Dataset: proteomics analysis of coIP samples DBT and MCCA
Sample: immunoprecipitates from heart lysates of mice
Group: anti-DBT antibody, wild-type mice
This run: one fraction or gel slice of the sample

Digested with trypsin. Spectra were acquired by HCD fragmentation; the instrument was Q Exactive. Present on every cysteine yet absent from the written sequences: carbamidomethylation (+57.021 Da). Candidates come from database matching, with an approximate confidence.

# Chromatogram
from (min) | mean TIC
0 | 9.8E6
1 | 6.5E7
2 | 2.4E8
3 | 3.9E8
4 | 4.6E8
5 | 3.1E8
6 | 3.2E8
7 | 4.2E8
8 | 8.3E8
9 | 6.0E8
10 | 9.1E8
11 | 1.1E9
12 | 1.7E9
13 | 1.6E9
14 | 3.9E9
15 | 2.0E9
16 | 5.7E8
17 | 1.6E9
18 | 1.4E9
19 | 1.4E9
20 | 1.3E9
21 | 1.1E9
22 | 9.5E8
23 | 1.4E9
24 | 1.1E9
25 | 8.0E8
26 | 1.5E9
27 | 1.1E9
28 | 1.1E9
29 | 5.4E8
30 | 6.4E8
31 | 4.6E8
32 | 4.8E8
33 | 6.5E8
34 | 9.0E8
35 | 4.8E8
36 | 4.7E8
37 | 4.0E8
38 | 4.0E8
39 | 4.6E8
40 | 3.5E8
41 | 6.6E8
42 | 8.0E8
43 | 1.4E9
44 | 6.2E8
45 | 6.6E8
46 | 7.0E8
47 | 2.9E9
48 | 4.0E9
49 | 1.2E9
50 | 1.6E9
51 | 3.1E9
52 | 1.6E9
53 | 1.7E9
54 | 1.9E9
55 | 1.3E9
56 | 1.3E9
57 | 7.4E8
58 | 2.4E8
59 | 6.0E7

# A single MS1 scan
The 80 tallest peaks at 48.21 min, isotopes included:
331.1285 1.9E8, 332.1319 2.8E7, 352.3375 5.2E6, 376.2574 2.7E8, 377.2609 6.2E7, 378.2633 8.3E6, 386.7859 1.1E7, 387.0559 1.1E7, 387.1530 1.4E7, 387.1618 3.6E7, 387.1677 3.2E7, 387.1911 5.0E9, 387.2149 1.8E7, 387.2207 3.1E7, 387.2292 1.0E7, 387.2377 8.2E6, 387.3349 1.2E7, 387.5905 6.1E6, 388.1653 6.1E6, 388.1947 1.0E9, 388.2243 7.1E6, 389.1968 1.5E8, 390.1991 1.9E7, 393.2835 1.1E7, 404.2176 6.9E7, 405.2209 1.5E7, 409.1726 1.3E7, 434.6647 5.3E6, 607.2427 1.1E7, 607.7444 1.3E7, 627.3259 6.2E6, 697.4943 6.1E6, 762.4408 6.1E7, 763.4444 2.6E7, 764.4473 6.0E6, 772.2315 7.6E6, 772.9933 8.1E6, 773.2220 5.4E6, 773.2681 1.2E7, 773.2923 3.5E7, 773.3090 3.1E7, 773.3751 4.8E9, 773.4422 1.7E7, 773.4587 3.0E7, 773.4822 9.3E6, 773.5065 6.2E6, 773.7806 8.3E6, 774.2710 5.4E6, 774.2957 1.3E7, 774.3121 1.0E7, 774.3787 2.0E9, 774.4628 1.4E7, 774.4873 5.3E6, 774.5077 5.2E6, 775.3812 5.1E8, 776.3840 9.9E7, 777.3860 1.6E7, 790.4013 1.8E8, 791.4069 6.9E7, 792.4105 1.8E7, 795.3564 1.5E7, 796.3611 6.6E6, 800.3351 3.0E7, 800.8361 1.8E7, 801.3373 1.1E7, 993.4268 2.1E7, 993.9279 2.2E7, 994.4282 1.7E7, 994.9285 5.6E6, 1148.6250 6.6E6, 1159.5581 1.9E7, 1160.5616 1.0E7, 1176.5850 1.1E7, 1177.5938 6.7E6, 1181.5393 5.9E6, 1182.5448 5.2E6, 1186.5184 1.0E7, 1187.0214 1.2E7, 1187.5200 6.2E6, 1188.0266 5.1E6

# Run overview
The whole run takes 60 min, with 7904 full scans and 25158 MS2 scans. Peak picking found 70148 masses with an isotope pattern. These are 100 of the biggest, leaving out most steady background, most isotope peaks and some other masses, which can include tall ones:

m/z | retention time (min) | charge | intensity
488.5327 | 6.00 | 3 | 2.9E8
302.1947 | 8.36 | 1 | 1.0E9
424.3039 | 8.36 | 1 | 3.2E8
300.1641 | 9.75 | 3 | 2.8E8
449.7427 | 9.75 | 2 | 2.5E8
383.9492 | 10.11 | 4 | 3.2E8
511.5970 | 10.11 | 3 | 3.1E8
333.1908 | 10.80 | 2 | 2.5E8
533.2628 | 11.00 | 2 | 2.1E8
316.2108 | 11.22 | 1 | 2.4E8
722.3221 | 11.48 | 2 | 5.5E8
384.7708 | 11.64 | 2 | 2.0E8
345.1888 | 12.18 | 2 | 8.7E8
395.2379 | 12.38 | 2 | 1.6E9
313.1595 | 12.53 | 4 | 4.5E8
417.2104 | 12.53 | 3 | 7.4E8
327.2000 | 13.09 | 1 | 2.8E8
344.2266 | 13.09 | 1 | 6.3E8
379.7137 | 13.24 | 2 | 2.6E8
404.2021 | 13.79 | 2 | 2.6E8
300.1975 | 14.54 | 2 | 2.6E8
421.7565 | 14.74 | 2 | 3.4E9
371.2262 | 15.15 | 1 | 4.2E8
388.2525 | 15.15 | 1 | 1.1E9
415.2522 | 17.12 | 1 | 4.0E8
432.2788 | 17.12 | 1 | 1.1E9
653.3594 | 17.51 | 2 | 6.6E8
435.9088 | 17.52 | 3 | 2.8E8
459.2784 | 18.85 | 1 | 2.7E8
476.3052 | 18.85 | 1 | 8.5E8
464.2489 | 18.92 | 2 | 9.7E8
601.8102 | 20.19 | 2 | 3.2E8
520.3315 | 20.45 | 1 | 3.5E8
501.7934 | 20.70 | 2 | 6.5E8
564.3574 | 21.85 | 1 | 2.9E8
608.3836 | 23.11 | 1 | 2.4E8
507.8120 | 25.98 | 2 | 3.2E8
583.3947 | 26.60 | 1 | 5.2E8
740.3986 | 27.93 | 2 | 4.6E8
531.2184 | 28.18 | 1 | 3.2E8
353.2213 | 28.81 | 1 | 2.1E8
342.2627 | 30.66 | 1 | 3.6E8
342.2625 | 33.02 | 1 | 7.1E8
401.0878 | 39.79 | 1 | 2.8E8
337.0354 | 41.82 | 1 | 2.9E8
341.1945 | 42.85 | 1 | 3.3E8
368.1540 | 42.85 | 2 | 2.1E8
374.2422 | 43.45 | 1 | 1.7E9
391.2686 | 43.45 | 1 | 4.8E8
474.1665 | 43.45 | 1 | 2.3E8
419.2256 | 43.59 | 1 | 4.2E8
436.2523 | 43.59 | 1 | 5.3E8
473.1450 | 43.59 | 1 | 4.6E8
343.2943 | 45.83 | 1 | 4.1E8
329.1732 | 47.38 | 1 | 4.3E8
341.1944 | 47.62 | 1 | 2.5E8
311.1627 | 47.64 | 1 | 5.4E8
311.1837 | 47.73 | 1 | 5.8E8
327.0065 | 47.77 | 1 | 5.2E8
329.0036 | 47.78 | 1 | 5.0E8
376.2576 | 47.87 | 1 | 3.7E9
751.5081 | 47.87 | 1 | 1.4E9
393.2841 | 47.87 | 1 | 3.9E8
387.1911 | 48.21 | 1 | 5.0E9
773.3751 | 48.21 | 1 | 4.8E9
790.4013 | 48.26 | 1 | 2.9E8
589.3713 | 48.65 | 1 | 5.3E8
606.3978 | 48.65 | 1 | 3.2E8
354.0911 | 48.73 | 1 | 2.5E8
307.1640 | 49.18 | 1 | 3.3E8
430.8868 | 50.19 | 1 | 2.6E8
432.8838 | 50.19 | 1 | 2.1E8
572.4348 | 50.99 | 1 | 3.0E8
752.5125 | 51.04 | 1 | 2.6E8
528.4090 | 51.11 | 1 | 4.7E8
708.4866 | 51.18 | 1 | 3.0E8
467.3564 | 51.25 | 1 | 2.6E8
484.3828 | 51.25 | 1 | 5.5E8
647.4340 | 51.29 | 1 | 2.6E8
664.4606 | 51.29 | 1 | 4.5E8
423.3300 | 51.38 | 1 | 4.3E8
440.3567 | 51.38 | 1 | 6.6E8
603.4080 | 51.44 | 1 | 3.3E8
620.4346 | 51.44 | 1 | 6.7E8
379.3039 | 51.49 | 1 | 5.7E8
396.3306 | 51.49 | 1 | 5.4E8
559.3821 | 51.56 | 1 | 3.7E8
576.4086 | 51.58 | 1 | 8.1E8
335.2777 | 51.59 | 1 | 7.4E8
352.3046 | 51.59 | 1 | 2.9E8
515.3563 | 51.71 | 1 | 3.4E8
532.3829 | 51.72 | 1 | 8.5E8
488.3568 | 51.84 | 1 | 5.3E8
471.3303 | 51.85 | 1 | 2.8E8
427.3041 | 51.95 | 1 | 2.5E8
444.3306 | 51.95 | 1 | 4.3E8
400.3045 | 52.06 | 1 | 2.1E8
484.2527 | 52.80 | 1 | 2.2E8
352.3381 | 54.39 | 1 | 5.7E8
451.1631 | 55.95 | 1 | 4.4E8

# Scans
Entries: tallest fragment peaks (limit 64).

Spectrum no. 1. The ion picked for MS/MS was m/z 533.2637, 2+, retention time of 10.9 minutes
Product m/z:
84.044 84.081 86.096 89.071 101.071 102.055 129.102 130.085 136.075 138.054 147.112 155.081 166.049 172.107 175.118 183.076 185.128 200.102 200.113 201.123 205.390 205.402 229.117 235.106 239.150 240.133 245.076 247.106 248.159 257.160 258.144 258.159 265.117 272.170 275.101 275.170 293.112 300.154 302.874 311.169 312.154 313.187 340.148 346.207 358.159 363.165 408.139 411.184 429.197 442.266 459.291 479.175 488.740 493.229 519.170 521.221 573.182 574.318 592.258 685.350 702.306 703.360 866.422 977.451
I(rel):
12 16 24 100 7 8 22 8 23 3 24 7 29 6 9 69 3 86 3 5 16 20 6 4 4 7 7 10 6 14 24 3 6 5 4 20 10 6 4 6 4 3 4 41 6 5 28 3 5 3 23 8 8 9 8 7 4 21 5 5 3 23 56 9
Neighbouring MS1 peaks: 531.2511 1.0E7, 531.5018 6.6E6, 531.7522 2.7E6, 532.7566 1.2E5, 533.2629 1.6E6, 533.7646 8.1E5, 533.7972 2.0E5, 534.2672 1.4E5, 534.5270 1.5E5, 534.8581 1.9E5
Top hit: AQYEDIAQK - confident
Labelled peaks: {"147.11": "y1", "275.17": "y2", "346.21": "y3", "459.29": "y4", "574.32": "y5", "703.36": "y6", "866.42": "y7", "200.10": "b2", "363.17": "b3", "129.10": "y1-H2O", "130.09": "y1-NH3", "257.16": "y2-H2O", "258.14": "y2-NH3", "442.27": "y4-NH3", "685.35": "y6-H2O", "977.45": "y8-NH3", "488.74": "y8-H2O 2+", "183.08": "b2-NH3", "702.31": "b6-H2O", "172.11": "a2", "185.13": "internal IA", "201.12": "internal DI-CO", "229.12": "internal DI", "245.08": "internal ED", "265.12": "internal YE-CO", "275.10": "internal YE-H2O", "293.11": "internal YE", "300.15": "internal DIA", "313.19": "internal IAQ", "340.15": "internal EDI-H2O", "358.16": "internal EDI", "408.14": "internal YED", "429.20": "internal EDIA", "521.22": "internal YEDI", "84.04": "immonium E-H2O", "84.08": "immonium K-NH3", "86.10": "immonium L/I", "101.07": "immonium Q", "102.06": "immonium E", "136.08": "immonium Y"}

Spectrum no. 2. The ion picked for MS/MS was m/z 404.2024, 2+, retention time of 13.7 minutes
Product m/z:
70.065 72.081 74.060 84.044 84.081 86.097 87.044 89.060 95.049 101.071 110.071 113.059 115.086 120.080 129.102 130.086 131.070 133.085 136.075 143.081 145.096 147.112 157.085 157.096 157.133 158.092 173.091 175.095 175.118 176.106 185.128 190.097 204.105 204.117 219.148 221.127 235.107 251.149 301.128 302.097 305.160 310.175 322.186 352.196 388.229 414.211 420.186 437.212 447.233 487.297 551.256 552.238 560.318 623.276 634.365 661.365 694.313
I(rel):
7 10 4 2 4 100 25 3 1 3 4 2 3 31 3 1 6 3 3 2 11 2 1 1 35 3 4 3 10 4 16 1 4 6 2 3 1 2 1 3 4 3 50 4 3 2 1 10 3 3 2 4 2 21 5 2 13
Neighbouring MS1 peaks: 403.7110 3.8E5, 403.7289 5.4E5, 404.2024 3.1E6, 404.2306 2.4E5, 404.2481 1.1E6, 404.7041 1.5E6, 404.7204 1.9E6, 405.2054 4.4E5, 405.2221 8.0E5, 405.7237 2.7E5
Top hit: LAADDFR - confident
Labelled peaks: {"175.12": "y1", "322.19": "y2", "437.21": "y3", "552.24": "y4", "623.28": "y5", "694.31": "y6", "185.13": "b2", "158.09": "y1-NH3", "305.16": "y2-NH3", "420.19": "y3-NH3", "157.13": "a2", "115.09": "internal AA-CO", "143.08": "internal AA", "302.10": "internal ADD", "86.10": "immonium L/I", "120.08": "immonium F"}

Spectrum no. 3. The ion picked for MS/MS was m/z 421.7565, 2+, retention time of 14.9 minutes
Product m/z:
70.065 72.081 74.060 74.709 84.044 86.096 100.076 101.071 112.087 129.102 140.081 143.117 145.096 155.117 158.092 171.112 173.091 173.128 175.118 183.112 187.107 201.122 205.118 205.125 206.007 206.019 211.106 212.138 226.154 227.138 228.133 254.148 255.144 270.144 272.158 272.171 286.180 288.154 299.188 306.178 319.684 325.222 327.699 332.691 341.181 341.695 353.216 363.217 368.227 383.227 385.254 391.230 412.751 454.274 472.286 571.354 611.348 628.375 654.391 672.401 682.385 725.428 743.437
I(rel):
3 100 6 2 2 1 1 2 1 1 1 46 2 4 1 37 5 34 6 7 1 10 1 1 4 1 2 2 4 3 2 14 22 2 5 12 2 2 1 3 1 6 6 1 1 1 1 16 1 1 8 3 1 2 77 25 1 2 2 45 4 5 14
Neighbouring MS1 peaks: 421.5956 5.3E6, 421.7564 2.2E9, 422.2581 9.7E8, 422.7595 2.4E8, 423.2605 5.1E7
Top hit: VATVSLPR - confident
Labelled peaks: {"175.12": "y1", "272.17": "y2", "385.25": "y3", "472.29": "y4", "286.18": "y5 2+", "672.40": "y6", "743.44": "y7", "171.11": "b2", "272.16": "b3", "158.09": "y1-NH3", "255.14": "y2-NH3", "368.23": "y3-NH3", "454.27": "y4-H2O", "228.13": "y4-NH3 2+", "654.39": "y6-H2O", "327.70": "y6-H2O 2+", "725.43": "y7-H2O", "363.22": "y7-H2O 2+", "254.15": "b3-H2O", "353.22": "b4-H2O", "143.12": "a2", "412.75": "precursor-H2O 2+", "145.10": "internal AT-CO", "173.09": "internal AT", "173.13": "internal TV-CO", "183.11": "internal TV-H2O", "187.11": "internal VS", "201.12": "internal TV", "270.14": "internal TVS-H2O", "288.15": "internal TVS", "70.07": "immonium P", "72.08": "immonium V", "74.06": "immonium T", "86.10": "immonium L/I", "112.09": "immonium R-NH3"}

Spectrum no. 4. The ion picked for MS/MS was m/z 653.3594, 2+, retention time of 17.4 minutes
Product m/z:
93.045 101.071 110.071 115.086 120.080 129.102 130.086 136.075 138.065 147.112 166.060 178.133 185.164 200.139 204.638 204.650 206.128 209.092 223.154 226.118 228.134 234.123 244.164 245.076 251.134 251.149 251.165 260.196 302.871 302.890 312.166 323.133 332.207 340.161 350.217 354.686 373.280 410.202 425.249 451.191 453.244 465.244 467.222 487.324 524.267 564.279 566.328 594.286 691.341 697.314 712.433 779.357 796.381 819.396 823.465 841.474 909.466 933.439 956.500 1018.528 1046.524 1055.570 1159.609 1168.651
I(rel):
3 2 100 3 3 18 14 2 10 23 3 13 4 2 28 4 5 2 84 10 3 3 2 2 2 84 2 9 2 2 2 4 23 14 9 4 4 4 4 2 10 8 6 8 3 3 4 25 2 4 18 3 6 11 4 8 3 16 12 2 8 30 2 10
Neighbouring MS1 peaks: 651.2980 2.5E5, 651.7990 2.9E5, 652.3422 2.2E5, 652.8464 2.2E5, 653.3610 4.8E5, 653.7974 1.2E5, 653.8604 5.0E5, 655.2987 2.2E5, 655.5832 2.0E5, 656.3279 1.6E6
Top hit: HLVDEPQNLIK - confident
Labelled peaks: {"147.11": "y1", "260.20": "y2", "373.28": "y3", "487.32": "y4", "712.43": "y6", "841.47": "y7", "956.50": "y8", "1055.57": "y9", "1168.65": "y10", "251.15": "b2", "350.22": "b3", "465.24": "b4", "594.29": "b5", "691.34": "b6", "819.40": "b7", "410.20": "b7 2+", "933.44": "b8", "467.22": "b8 2+", "1046.52": "b9", "1159.61": "b10", "129.10": "y1-H2O", "130.09": "y1-NH3", "823.47": "y7-H2O", "332.21": "b3-H2O", "223.15": "a2", "1018.53": "a9", "200.14": "internal NL-CO", "226.12": "internal PQ", "228.13": "internal NL", "245.08": "internal DE", "340.16": "internal PQN", "453.24": "internal PQNL", "566.33": "internal PQNLI", "101.07": "immonium Q", "110.07": "immonium H"}

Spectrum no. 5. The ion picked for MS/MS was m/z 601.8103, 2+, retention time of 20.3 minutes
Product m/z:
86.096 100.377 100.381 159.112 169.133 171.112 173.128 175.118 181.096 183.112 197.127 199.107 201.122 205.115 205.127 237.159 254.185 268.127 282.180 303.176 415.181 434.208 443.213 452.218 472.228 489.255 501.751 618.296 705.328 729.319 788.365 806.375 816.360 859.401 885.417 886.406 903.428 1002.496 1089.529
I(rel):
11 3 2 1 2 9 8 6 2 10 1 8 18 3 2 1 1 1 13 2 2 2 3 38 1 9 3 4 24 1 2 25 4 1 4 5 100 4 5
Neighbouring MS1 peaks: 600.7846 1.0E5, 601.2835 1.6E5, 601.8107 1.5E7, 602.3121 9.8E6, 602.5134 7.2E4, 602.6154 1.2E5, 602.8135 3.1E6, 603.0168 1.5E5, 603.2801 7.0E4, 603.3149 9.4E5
Top hit: LSVPTSEWQR - confident
Labelled peaks: {"175.12": "y1", "303.18": "y2", "489.26": "y3", "618.30": "y4", "705.33": "y5", "806.38": "y6", "903.43": "y7", "452.22": "y7 2+", "1002.50": "y8", "501.75": "y8 2+", "1089.53": "y9", "201.12": "b2", "472.23": "y3-NH3", "788.37": "y6-H2O", "885.42": "y7-H2O", "886.41": "y7-NH3", "443.21": "y7-H2O 2+", "183.11": "b2-H2O", "282.18": "b3-H2O", "173.13": "a2", "169.13": "internal VP-CO", "171.11": "internal PT-CO", "181.10": "internal PT-H2O", "197.13": "internal VP", "199.11": "internal PT", "415.18": "internal PTSE", "729.32": "internal PTSEWQ", "86.10": "immonium L/I"}

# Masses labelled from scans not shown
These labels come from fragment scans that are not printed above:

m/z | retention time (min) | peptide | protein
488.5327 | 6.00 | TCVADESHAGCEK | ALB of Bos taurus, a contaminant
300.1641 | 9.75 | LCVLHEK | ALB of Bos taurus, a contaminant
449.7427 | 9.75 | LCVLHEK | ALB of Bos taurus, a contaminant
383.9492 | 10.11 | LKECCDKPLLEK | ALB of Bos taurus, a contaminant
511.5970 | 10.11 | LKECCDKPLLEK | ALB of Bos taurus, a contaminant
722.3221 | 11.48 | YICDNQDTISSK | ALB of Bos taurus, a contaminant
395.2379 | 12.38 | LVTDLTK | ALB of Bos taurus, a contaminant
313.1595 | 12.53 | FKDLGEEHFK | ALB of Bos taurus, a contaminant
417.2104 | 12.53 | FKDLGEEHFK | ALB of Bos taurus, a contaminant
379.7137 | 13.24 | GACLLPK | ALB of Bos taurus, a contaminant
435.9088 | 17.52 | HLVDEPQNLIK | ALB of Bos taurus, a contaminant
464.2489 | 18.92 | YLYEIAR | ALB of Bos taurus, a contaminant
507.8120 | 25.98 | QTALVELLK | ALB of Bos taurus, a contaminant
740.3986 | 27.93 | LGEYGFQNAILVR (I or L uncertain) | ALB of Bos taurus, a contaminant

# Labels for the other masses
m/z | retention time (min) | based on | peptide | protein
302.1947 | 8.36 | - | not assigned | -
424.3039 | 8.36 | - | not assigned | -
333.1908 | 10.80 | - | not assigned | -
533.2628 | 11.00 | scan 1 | AQYEDIAQK | KRT1 of Homo sapiens (or a close relative), a contaminant
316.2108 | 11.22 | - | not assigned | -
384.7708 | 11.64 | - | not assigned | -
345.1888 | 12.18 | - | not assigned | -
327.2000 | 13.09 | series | probably an ethoxylated polymer, in a series 44.026 Da apart in neutral mass | -
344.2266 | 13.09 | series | probably an ethoxylated polymer, in a series 44.026 Da apart in neutral mass | -
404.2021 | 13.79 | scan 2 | LAADDFR | KRT10 of Homo sapiens (or a close relative), a contaminant
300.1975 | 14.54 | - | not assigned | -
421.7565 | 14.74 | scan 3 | VATVSLPR | Trypsin (P00761) of Sus scrofa, a contaminant
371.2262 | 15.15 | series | probably an ethoxylated polymer, in a series 44.026 Da apart in neutral mass | -
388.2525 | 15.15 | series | probably an ethoxylated polymer, in a series 44.026 Da apart in neutral mass | -
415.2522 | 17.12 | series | probably an ethoxylated polymer, in a series 44.026 Da apart in neutral mass | -
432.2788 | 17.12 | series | probably an ethoxylated polymer, in a series 44.026 Da apart in neutral mass | -
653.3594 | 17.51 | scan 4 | HLVDEPQNLIK | ALB of Bos taurus, a contaminant
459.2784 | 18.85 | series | probably an ethoxylated polymer, in a series 44.026 Da apart in neutral mass | -
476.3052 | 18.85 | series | probably an ethoxylated polymer, in a series 44.026 Da apart in neutral mass | -
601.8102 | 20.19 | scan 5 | LSVPTSEWQR | -
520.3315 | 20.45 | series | probably an ethoxylated polymer, in a series 44.026 Da apart in neutral mass | -
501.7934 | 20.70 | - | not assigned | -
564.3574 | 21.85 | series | probably an ethoxylated polymer, in a series 44.026 Da apart in neutral mass | -
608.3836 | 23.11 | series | probably an ethoxylated polymer, in a series 44.026 Da apart in neutral mass | -
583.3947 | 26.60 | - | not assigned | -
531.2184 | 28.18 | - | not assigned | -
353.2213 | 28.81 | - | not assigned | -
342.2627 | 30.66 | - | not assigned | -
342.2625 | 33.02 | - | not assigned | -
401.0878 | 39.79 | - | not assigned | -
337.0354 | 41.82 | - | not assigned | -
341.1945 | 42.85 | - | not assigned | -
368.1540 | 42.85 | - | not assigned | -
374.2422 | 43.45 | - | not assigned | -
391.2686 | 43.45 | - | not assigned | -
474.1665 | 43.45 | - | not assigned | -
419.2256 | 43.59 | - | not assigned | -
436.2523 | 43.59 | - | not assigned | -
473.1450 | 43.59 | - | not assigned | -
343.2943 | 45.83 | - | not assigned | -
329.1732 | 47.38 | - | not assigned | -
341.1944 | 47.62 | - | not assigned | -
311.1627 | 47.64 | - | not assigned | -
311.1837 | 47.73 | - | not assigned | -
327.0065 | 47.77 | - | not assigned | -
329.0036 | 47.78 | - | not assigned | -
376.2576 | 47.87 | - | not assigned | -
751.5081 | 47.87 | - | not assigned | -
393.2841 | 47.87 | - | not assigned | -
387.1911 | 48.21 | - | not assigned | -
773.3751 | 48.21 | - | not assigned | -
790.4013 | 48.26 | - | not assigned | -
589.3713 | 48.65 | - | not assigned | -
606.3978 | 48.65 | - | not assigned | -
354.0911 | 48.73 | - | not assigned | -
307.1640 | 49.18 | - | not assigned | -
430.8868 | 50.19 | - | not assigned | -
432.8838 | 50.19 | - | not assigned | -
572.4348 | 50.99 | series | probably an ethoxylated polymer, in a series 44.026 Da apart in neutral mass | -
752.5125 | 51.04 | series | probably an ethoxylated polymer, in a series 44.026 Da apart in neutral mass | -
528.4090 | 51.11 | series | probably an ethoxylated polymer, in a series 44.026 Da apart in neutral mass | -
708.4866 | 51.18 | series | probably an ethoxylated polymer, in a series 44.026 Da apart in neutral mass | -
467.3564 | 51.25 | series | probably an ethoxylated polymer, in a series 44.026 Da apart in neutral mass | -
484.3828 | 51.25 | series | probably an ethoxylated polymer, in a series 44.026 Da apart in neutral mass | -
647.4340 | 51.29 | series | probably an ethoxylated polymer, in a series 44.026 Da apart in neutral mass | -
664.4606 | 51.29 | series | probably an ethoxylated polymer, in a series 44.026 Da apart in neutral mass | -
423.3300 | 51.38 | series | probably an ethoxylated polymer, in a series 44.026 Da apart in neutral mass | -
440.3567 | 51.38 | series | probably an ethoxylated polymer, in a series 44.026 Da apart in neutral mass | -
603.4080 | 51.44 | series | probably an ethoxylated polymer, in a series 44.026 Da apart in neutral mass | -
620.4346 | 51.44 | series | probably an ethoxylated polymer, in a series 44.026 Da apart in neutral mass | -
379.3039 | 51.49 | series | probably an ethoxylated polymer, in a series 44.026 Da apart in neutral mass | -
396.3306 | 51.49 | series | probably an ethoxylated polymer, in a series 44.026 Da apart in neutral mass | -
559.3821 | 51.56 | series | probably an ethoxylated polymer, in a series 44.026 Da apart in neutral mass | -
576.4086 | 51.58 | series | probably an ethoxylated polymer, in a series 44.026 Da apart in neutral mass | -
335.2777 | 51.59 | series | probably an ethoxylated polymer, in a series 44.026 Da apart in neutral mass | -
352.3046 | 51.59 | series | probably an ethoxylated polymer, in a series 44.026 Da apart in neutral mass | -
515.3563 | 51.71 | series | probably an ethoxylated polymer, in a series 44.026 Da apart in neutral mass | -
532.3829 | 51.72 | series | probably an ethoxylated polymer, in a series 44.026 Da apart in neutral mass | -
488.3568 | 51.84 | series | probably an ethoxylated polymer, in a series 44.026 Da apart in neutral mass | -
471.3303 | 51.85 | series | probably an ethoxylated polymer, in a series 44.026 Da apart in neutral mass | -
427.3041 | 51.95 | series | probably an ethoxylated polymer, in a series 44.026 Da apart in neutral mass | -
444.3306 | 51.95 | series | probably an ethoxylated polymer, in a series 44.026 Da apart in neutral mass | -
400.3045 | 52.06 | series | probably an ethoxylated polymer, in a series 44.026 Da apart in neutral mass | -
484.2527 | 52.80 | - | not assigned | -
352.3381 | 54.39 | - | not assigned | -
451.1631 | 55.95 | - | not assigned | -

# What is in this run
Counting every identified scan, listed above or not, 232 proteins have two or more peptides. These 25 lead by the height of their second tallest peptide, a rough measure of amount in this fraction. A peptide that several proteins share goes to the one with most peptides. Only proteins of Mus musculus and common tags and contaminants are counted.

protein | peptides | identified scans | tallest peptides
Albumin (ALB, P02769, Bos taurus), a common contaminant | 76 | 568 | 1.6E9 1.3E9 1.2E9
Keratin, type I cytoskeletal 10 (KRT10, P13645, Homo sapiens), a common contaminant | 40 | 119 | 2.8E8 2.6E8 1.7E8
Keratin, type II cytoskeletal 1 (KRT1, P04264, Homo sapiens), a common contaminant | 51 | 171 | 2.1E8 1.8E8 1.7E8
Lipoamide acyltransferase component of branched-chain alpha-keto acid dehydrogenase complex, mitochondrial (Dbt, P53395) | 28 | 103 | 9.4E7 8.4E7 7.0E7
ATP-dependent RNA helicase A (Dhx9, O70133) | 66 | 202 | 1.1E8 8.3E7 8.2E7
Keratin, type II cytoskeletal 2 epidermal (KRT2, P35908, Homo sapiens), a common contaminant | 39 | 85 | 1.1E8 7.1E7 6.2E7
ADP/ATP translocase 1 (Slc25a4, P48962) | 23 | 47 | 9.9E7 5.9E7 4.9E7
Glycogen debranching enzyme (Agl, F8VPN4) | 88 | 194 | 5.8E7 5.7E7 5.2E7
ATP synthase F(1) complex subunit alpha, mitochondrial (Atp5f1a, Q03265) | 31 | 59 | 6.3E7 5.7E7 4.1E7
Trypsin (P00761, Sus scrofa), a common contaminant | 5 | 74 | 3.4E9 5.6E7 1.1E7
Myosin-6 (Myh6, Q02566) | 135 | 313 | 6.3E7 5.0E7 4.7E7
Sarcoplasmic/endoplasmic reticulum calcium ATPase 2 (Atp2a2, O55143) | 48 | 126 | 4.4E7 4.0E7 3.6E7
Keratin, type I cytoskeletal 9 (KRT9, P35527, Homo sapiens), a common contaminant | 25 | 63 | 5.5E7 2.7E7 2.7E7
Isocitrate dehydrogenase [NADP], mitochondrial (Idh2, P54071) | 21 | 34 | 1.9E7 1.7E7 1.4E7
Keratin, type II cytoskeletal 5 (KRT5, P13647, Homo sapiens), a common contaminant | 24 | 30 | 1.6E7 1.6E7 1.2E7
Trifunctional enzyme subunit alpha, mitochondrial (Hadha, Q8BMS1) | 24 | 33 | 1.4E7 1.3E7 1.1E7
Heterogeneous nuclear ribonucleoprotein U (Hnrnpu, Q8VEK3) | 23 | 32 | 1.7E7 1.3E7 1.2E7
ATP synthase F(1) complex catalytic subunit beta, mitochondrial (Atp5f1b, P56480) | 19 | 44 | 2.1E7 1.2E7 1.0E7
Glyceraldehyde-3-phosphate dehydrogenase (Gapdh, P16858) | 10 | 16 | 1.2E7 1.2E7 8.5E6
Albumin (ALB, P02768, Homo sapiens), a common contaminant | 8 | 13 | 1.5E7 1.2E7 1.1E7
Actin, aortic smooth muscle (Acta2, P62737) (or a close relative) | 13 | 21 | 1.5E7 1.1E7 5.8E6
Heterogeneous nuclear ribonucleoprotein L (Hnrnpl, Q8R081) | 17 | 30 | 1.3E7 9.7E6 9.0E6
Myosin-binding protein C, cardiac-type (Mybpc3, O70468) | 47 | 66 | 1.4E7 9.3E6 7.9E6
Sarcalumenin (Srl, Q7TQ48) | 11 | 17 | 1.3E7 9.2E6 7.7E6
Myomesin 2 (Myom2, Q14BI5) | 51 | 65 | 9.5E6 9.1E6 8.2E6